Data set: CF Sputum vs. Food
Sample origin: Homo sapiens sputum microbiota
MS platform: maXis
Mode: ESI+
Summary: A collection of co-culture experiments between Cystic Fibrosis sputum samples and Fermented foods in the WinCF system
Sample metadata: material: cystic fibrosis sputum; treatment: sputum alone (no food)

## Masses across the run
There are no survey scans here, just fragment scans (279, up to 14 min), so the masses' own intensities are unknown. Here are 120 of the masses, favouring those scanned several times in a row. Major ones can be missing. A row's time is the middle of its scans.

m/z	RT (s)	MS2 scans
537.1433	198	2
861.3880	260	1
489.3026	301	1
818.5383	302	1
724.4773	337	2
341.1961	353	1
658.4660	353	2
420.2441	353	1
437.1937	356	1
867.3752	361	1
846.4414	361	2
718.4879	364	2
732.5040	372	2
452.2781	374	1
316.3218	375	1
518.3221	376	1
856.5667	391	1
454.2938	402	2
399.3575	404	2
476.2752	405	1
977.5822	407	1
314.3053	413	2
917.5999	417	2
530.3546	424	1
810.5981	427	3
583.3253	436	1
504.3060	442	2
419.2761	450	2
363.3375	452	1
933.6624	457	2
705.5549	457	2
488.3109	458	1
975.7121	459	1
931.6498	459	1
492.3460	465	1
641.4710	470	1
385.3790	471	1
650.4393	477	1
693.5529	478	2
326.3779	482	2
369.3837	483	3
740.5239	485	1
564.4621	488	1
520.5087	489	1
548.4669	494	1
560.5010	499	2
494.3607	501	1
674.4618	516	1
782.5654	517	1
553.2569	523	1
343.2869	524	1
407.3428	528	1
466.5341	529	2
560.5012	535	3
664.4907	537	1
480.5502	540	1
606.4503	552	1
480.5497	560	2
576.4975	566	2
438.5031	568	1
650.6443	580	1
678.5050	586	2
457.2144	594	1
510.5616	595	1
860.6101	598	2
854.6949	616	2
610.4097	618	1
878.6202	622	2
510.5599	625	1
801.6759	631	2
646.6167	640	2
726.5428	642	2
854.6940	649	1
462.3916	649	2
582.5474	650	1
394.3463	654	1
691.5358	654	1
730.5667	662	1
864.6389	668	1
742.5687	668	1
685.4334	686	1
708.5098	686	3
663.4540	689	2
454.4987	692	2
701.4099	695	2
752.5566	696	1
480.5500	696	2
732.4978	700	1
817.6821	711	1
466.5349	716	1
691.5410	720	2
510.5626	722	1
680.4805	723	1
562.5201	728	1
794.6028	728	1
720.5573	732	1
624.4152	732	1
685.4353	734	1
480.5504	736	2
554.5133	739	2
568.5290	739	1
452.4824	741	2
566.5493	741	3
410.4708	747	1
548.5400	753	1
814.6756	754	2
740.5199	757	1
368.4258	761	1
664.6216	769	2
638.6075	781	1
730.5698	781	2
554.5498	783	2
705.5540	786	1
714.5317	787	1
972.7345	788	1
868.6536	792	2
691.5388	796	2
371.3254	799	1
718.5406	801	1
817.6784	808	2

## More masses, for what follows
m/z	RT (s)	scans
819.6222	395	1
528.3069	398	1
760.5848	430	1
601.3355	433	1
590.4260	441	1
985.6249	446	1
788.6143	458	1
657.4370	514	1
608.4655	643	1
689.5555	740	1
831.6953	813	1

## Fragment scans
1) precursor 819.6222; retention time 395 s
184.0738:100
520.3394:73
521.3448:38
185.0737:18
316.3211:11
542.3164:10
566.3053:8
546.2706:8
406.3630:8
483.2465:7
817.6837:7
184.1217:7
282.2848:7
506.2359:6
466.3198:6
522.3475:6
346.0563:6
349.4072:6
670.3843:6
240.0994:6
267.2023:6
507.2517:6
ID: A weak lead: PC 36:2;O, C44H84NO9P, [M+NH4]+.
Peak formulas, by exact mass:
  m/z 520.3394 C26H51NO7P+
  m/z 483.2465 C20H40N2O9P+
  m/z 316.3211 C19H42NO2+
  m/z 240.0994 C8H19NO5P+

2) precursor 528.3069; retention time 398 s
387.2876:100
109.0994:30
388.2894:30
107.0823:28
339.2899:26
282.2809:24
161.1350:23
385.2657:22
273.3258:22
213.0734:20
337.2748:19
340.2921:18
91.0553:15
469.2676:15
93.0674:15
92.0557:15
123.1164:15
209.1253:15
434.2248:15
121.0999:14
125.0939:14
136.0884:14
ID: lysophosphatidylethanolamine; LPE 22:5; C27H46NO7P; [M+H]+.
Peak formulas, by exact mass:
  m/z 339.2899 C21H39O3+ (loss of C6H8NO4P)
  m/z 337.2748 C21H37O3+ (loss of C6H10NO4P)
  m/z 282.2809 C18H36NO+
  m/z 123.1164 C9H15+
  m/z 91.0553 C7H7+

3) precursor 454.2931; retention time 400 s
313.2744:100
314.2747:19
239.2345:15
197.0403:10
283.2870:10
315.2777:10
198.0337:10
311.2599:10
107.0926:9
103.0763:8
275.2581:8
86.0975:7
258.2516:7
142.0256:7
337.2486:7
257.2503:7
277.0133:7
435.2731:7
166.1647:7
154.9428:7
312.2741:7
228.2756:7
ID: Fragments are those of a lysophosphatidylethanolamine. Mass fits LPE 16:0, C21H44NO7P, as [M+H]+.
Peak formulas, by exact mass:
  m/z 313.2744 C19H37O3+ (loss of C2H8NO4P)
  m/z 311.2599 C19H35O3+
  m/z 275.2581 C16H35O3+ (loss of C5H10NO4P)
  m/z 103.0763 C5H11O2+

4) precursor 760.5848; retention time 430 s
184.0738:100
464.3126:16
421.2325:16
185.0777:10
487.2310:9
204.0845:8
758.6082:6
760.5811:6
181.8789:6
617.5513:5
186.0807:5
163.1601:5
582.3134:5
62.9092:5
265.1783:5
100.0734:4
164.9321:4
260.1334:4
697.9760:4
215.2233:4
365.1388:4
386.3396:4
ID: Fragments are those of a phosphatidylcholine. Mass fits PC 34:1, C42H82NO8P, as [M+H]+.
Peak formulas, by exact mass:
  m/z 760.5811 precursor
  m/z 617.5513 C40H73O4+
  m/z 464.3126 C23H47NO6P+

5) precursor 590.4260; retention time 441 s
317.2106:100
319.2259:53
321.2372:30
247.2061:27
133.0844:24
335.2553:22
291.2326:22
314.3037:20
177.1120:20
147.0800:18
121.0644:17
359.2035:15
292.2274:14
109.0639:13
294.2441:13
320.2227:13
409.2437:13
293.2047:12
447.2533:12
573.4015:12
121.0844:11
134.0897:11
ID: Tentatively CCCCCCCCCc1ccc(OCCOCCOCCOCCOCCOCCOCCOCCO)cc1 (C31H56O9, [M+NH4]+).
Structure candidates for C31H56O9 [M+NH4]+, most likely first:
  CCCCCCCCCc1ccc(OCCOCCOCCOCCOCCOCCOCCOCCO)cc1 68%
  not listed 32%
Peak formulas, by exact mass:
  m/z 573.4015 C31H57O9+ (loss of NH3)
  m/z 409.2437 C19H37O9+ (loss of C12H23N)
  m/z 320.2227 C19H30NO3+
  m/z 319.2259 C20H31O3+
  m/z 317.2106 C20H29O3+
  m/z 294.2441 C18H32NO2+
  m/z 292.2274 C18H30NO2+
  m/z 291.2326 C19H31O2+
  m/z 247.2061 C17H27O+
  m/z 147.0800 C10H11O+
  m/z 121.0644 C8H9O+

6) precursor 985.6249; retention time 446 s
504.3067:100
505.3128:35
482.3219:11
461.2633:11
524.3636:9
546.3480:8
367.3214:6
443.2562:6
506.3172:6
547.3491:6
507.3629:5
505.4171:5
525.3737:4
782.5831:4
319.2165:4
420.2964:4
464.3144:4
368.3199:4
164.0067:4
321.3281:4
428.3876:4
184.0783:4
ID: A weak lead: LPE 18:0, C23H48NO7P, [2M+Na]+. This ion alone may not settle the call.

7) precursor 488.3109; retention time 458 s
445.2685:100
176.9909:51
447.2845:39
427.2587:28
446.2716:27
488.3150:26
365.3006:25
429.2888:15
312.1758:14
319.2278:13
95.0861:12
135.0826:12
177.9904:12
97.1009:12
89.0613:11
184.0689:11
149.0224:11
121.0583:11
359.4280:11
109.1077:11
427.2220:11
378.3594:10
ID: A weak lead: LPE O-18:1, C23H48NO6P, [M+Na]+.

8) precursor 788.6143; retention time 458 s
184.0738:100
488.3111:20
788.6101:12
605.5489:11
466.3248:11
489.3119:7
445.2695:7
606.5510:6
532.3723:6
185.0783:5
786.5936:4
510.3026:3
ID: Fragments are those of a phosphatidylcholine. Mass fits PC 36:1, C44H86NO8P, as [M+H]+. Only the total of carbons and double bonds is known.
Peak formulas, by exact mass:
  m/z 788.6101 precursor
  m/z 605.5489 C39H73O4+ (loss of C5H14NO4P)

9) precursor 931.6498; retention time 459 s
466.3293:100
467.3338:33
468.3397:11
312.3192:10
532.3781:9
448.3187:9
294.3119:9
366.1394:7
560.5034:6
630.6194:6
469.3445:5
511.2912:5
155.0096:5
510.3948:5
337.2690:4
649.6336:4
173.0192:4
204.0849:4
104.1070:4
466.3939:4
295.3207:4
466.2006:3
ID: Comes out with scan 7, and the two masses fit one molecule, C23H48NO6P, as [M+Na]+ there and [2M+H]+ here. A weak lead: LPE O-18:1, C23H48NO6P, [2M+H]+. This ion alone may not settle the call.
Peak formulas, by exact mass:
  m/z 630.6194 C42H80NO2+
  m/z 532.3781 C28H55NO6P+
  m/z 466.3293 C23H49NO6P+
  m/z 448.3187 C23H47NO5P+
  m/z 337.2690 C16H37N2O5+
  m/z 155.0096 C5H3N2O4+

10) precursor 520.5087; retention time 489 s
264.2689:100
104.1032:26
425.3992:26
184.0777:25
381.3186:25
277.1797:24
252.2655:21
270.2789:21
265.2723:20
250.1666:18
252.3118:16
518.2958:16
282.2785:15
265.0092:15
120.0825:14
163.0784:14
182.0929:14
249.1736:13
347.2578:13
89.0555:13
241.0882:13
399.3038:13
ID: [M+H-H2O]+ of Cer 18:1;O2/16:0, C34H67NO3 (rule-based lipid annotation).
Peak formulas, by exact mass:
  m/z 282.2785 C18H36NO+
  m/z 270.2789 C17H36NO+
  m/z 264.2689 C18H34N+

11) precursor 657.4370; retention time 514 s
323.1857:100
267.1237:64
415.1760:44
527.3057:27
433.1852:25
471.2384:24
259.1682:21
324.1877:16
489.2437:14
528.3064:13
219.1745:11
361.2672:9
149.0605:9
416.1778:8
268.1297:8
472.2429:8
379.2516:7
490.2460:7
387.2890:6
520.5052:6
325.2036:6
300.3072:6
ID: Tentatively CC(C)(C)c1cc(CCC(=O)OCC(CO)(CO)COC(=O)CCc2cc(C(C)(C)C)c(O)c(C(C)(C)C)c2)cc(C(C)(C)C)c1O (C39H60O8, [M+H]+). Likely class: Benzene and substituted derivatives.
Structure candidates for C39H60O8 [M+H]+, most likely first:
  CC(C)(C)c1cc(CCC(=O)OCC(CO)(CO)COC(=O)CCc2cc(C(C)(C)C)c(O)c(C(C)(C)C)c2)cc(C(C)(C)C)c1O 60%
  CC(C)(C)c1cc(CCC(=O)OCC(C)(COC(=O)CCc2cc(C(C)(C)C)c(O)c(C(C)(C)C)c2)C(O)O)cc(C(C)(C)C)c1O 7%
  not listed 33%
Peak formulas, by exact mass:
  m/z 471.2384 C27H35O7+ (loss of C12H26O)
  m/z 433.1852 C23H29O8+
  m/z 415.1760 C23H27O7+
  m/z 387.2890 C25H39O3+
  m/z 323.1857 C18H27O5+
  m/z 267.1237 C14H19O5+
  m/z 219.1745 C15H23O+
  m/z 149.0605 C9H9O2+

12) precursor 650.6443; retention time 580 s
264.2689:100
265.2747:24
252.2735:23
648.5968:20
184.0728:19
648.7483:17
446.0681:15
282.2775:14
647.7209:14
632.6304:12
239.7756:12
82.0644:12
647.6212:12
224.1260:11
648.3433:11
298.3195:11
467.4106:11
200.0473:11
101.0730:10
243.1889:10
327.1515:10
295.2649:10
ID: Lipid: Cer 18:1;O2/24:0 (C42H83NO3, [M+H]+).
Peak formulas, by exact mass:
  m/z 295.2649 C19H35O2+
  m/z 264.2689 C18H34N+
  m/z 82.0644 C5H8N+

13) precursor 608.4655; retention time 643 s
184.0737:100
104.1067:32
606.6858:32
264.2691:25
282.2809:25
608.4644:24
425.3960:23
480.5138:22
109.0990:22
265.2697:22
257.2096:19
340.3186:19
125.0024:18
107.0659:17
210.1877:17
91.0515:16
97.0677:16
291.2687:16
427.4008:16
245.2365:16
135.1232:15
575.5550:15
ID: Level 3: LPC 24:0 | C32H66NO7P | [M+H]+.
Peak formulas, by exact mass:
  m/z 608.4644 precursor
  m/z 291.2687 C20H35O+
  m/z 282.2809 C18H36NO+
  m/z 264.2691 C18H34N+
  m/z 104.1067 C5H14NO+

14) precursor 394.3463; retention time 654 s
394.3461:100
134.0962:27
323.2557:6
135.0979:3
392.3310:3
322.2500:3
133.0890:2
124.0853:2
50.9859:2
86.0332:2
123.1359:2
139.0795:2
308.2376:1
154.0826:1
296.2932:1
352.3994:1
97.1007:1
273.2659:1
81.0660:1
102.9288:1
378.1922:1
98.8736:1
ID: Tentatively DODPA, CC(C)(C)CC(C)(C)c1ccc(Nc2ccc(C(C)(C)CC(C)(C)C)cc2)cc1 (C28H43N, [M+H]+). Likely class: Benzene and substituted derivatives.
Structure candidates for C28H43N [M+H]+, most likely first:
  DODPA, CC(C)(C)CC(C)(C)c1ccc(Nc2ccc(C(C)(C)CC(C)(C)C)cc2)cc1 52%
  CCC(C)CC(C)(C)c1ccc(Nc2ccc(C(C)(C)CC(C)(C)C)cc2)cc1 6%
  not listed 42%
Peak formulas, by exact mass:
  m/z 394.3461 precursor
  m/z 308.2376 C22H30N+ (loss of C6H14)
  m/z 134.0962 C9H12N+
  m/z 97.1007 C7H13+

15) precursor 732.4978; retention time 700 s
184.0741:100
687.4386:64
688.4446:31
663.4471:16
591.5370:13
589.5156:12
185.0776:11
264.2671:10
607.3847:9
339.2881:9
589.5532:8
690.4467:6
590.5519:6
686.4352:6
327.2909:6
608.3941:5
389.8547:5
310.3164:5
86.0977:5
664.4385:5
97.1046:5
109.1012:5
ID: [M+H]+ of PC O-34:8, C42H70NO7P (rule-based lipid annotation).
Peak formulas, by exact mass:
  m/z 687.4386 C40H64O7P+ (loss of C2H7N)
  m/z 327.2909 C20H39O3+
  m/z 109.1012 C8H13+

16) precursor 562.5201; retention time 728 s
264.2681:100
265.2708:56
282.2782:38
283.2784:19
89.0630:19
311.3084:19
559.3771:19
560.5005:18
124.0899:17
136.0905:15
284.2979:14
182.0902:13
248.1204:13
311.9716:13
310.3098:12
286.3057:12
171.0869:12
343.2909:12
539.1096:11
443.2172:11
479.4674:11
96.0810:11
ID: Level 3: Cer 18:1;O2/18:2 | C36H67NO3 | [M+H]+. Double-bond positions are not determined.
Peak formulas, by exact mass:
  m/z 310.3098 C20H40NO+
  m/z 282.2782 C18H36NO+
  m/z 264.2681 C18H34N+
  m/z 96.0810 C6H10N+

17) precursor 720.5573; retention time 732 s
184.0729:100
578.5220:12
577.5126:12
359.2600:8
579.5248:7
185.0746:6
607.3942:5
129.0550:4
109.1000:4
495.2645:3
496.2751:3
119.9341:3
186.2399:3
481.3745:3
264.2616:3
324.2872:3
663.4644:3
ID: PC 31:0, C39H78NO8P, [M+H]+; phosphatidylcholine by its class-specific fragments.
Peak formulas, by exact mass:
  m/z 359.2600 C23H35O3+

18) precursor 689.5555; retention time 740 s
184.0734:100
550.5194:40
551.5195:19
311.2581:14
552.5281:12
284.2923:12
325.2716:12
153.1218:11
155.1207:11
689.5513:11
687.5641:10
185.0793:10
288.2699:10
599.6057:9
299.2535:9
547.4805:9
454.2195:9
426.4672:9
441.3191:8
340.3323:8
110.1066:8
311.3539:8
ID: [M+H]+ of SM 33:1;O2, C38H77N2O6P (rule-based lipid annotation).
Peak formulas, by exact mass:
  m/z 550.5194 C35H68NO3+ (loss of C3H10NO3P)
  m/z 426.4672 C28H60NO+
  m/z 311.2581 C19H35O3+
  m/z 288.2699 C20H34N+

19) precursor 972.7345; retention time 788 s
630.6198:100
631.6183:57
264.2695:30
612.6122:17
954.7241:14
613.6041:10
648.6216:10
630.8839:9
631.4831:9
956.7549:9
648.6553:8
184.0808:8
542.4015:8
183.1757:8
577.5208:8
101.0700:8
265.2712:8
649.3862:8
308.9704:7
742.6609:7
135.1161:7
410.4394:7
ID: Likely the lipid Hex2Cer 42:2;O2 (C54H101NO13, [M+H]+).
Peak formulas, by exact mass:
  m/z 954.7241 C54H100NO12+ (loss of H2O)
  m/z 630.6198 C42H80NO2+
  m/z 577.5208 C37H69O4+
  m/z 264.2695 C18H34N+
  m/z 135.1161 C10H15+

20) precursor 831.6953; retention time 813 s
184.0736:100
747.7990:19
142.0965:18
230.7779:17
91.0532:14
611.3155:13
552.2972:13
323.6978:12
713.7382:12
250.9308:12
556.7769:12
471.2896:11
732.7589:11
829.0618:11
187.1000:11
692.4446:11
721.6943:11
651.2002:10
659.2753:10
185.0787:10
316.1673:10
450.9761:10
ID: A weak lead: SM 42:0;O4, C47H97N2O8P, [M+H-H2O]+. Much of the strong signal is not assigned to this ion.

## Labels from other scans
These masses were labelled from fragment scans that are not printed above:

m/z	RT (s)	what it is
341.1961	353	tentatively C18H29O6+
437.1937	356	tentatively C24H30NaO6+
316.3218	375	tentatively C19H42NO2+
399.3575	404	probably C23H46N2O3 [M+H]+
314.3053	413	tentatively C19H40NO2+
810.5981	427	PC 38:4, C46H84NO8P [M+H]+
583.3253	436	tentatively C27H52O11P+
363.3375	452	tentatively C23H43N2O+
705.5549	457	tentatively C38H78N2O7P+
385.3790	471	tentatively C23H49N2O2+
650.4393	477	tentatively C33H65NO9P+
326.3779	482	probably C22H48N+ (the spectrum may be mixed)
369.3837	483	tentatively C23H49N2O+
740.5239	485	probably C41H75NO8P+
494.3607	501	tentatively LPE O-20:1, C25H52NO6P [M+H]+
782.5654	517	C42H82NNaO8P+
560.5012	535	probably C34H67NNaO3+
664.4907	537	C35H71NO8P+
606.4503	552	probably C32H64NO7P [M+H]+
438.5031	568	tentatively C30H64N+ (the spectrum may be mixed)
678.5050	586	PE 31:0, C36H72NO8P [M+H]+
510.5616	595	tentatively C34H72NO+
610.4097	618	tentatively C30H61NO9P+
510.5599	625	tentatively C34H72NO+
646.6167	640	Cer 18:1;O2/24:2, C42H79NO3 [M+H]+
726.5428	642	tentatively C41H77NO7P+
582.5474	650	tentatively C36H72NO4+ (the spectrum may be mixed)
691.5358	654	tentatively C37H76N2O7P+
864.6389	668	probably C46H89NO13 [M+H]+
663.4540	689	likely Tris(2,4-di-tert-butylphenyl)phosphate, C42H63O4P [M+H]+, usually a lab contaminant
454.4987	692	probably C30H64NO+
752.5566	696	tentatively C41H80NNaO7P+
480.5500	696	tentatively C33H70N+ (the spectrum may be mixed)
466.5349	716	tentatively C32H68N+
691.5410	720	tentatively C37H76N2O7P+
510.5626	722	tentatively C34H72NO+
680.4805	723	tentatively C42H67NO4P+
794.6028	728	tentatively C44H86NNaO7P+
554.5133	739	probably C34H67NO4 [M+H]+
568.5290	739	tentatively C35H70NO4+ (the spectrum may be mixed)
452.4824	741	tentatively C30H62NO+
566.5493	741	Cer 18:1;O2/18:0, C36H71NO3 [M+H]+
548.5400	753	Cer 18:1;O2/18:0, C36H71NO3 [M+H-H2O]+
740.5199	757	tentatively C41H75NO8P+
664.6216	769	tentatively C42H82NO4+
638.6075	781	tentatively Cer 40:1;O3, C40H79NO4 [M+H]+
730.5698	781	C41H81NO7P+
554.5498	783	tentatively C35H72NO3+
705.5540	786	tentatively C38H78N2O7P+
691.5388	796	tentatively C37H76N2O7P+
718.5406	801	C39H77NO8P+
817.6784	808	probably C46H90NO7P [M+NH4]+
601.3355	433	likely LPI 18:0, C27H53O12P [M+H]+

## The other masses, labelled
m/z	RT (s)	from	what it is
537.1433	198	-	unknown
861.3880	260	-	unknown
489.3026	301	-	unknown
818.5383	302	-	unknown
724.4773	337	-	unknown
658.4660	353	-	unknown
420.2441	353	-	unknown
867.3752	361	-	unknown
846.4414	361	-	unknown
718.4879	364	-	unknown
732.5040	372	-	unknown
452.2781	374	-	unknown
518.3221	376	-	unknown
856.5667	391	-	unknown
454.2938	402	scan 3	LPE 16:0, C21H44NO7P [M+H]+
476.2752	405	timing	probably [M+Na]+ of the molecule that gives 454.2938 (LPE 16:0)
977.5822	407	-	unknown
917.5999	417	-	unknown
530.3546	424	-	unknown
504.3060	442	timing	probably [M+Na]+ of the molecule that gives 985.6249 (tentatively LPE 18:0)
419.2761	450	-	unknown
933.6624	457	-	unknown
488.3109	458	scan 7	tentatively LPE O-18:1, C23H48NO6P [M+Na]+
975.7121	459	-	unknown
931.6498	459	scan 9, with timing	probably [2M+H]+ of the molecule that gives 488.3109 (tentatively LPE O-18:1)
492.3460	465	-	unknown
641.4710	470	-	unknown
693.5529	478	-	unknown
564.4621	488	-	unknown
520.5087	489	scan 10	Cer 18:1;O2/16:0, C34H67NO3 [M+H-H2O]+
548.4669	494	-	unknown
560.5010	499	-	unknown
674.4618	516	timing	probably [M+NH4]+ of the molecule that gives 657.4370 (C39H60O8), usually a lab contaminant
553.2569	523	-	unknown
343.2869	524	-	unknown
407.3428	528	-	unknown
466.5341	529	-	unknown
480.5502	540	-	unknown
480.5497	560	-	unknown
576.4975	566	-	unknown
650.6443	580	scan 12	Cer 18:1;O2/24:0, C42H83NO3 [M+H]+
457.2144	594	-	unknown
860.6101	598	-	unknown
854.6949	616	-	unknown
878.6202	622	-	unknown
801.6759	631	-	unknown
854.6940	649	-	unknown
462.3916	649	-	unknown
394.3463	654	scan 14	tentatively DODPA, C28H43N [M+H]+, usually a lab contaminant
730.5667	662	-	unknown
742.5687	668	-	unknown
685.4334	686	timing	probably [M+Na]+ of the molecule that gives 663.4540 (likely Tris(2,4-di-tert-butylphenyl)phosphate), usually a lab contaminant
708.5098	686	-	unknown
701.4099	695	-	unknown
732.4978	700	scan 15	PC O-34:8, C42H70NO7P [M+H]+
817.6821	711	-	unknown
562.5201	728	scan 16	Cer 18:1;O2/18:2, C36H67NO3 [M+H]+
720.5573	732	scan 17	PC 31:0, C39H78NO8P [M+H]+
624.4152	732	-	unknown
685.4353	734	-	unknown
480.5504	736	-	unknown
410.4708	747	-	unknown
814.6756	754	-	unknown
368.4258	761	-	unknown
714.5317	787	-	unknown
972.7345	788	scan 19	likely Hex2Cer 42:2;O2, C54H101NO13 [M+H]+
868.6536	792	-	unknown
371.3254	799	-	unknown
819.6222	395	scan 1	tentatively PC 36:2;O, C44H84NO9P [M+NH4]+
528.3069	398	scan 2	LPE 22:5, C27H46NO7P [M+H]+
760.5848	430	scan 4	PC 34:1, C42H82NO8P [M+H]+
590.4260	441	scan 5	tentatively CCCCCCCCCc1ccc(OCCOCCOCCOCCOCCOCCOCCOCCO)cc1, C31H56O9 [M+NH4]+, usually a lab contaminant
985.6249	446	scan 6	tentatively LPE 18:0, C23H48NO7P [2M+Na]+
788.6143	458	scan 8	PC 36:1, C44H86NO8P [M+H]+
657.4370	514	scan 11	tentatively CC(C)(C)c1cc(CCC(=O)OCC(CO)(CO)COC(=O)CCc2cc(C(C)(C)C)c(O)c(C(C)(C)C)c2)cc(C(C)(C)C)c1O, C39H60O8 [M+H]+, usually a lab contaminant
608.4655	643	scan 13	LPC 24:0, C32H66NO7P [M+H]+
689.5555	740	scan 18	SM 33:1;O2, C38H77N2O6P [M+H]+
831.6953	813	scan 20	tentatively SM 42:0;O4, C47H97N2O8P [M+H-H2O]+ (the spectrum may be mixed)

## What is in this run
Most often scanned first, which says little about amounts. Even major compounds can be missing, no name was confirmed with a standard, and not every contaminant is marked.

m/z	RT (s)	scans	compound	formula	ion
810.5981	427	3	PC 38:4	C46H84NO8P	[M+H]+
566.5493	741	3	Cer 18:1;O2/18:0	C36H71NO3	[M+H]+
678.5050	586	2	PE 31:0	C36H72NO8P	[M+H]+
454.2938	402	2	LPE 16:0	C21H44NO7P	[M+H]+
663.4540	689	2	likely Tris(2,4-di-tert-butylphenyl)phosphate, usually a lab contaminant	C42H63O4P	[M+H]+
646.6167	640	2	Cer 18:1;O2/24:2	C42H79NO3	[M+H]+
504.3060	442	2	tentatively LPE 18:0	C23H48NO7P	probably [M+Na]+
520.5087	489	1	Cer 18:1;O2/16:0	C34H67NO3	[M+H-H2O]+
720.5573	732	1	PC 31:0	C39H78NO8P	[M+H]+
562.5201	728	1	Cer 18:1;O2/18:2	C36H67NO3	[M+H]+
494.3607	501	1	tentatively LPE O-20:1	C25H52NO6P	[M+H]+
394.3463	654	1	tentatively DODPA, usually a lab contaminant	C28H43N	[M+H]+
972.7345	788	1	likely Hex2Cer 42:2;O2	C54H101NO13	[M+H]+
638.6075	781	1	tentatively Cer 40:1;O3	C40H79NO4	[M+H]+
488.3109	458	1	tentatively LPE O-18:1	C23H48NO6P	[M+Na]+
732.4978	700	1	PC O-34:8	C42H70NO7P	[M+H]+
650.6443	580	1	Cer 18:1;O2/24:0	C42H83NO3	[M+H]+
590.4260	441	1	tentatively CCCCCCCCCc1ccc(OCCOCCOCCOCCOCCOCCOCCOCCO)cc1, usually a lab contaminant	C31H56O9	[M+NH4]+
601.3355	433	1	likely LPI 18:0	C27H53O12P	[M+H]+
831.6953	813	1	tentatively SM 42:0;O4 (the spectrum may be mixed)	C47H97N2O8P	[M+H-H2O]+
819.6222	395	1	tentatively PC 36:2;O	C44H84NO9P	[M+NH4]+
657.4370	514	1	tentatively CC(C)(C)c1cc(CCC(=O)OCC(CO)(CO)COC(=O)CCc2cc(C(C)(C)C)c(O)c(C(C)(C)C)c2)cc(C(C)(C)C)c1O, usually a lab contaminant	C39H60O8	[M+H]+
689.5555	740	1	SM 33:1;O2	C38H77N2O6P	[M+H]+
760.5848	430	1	PC 34:1	C42H82NO8P	[M+H]+
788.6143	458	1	PC 36:1	C44H86NO8P	[M+H]+
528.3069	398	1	LPE 22:5	C27H46NO7P	[M+H]+
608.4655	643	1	LPC 24:0	C32H66NO7P	[M+H]+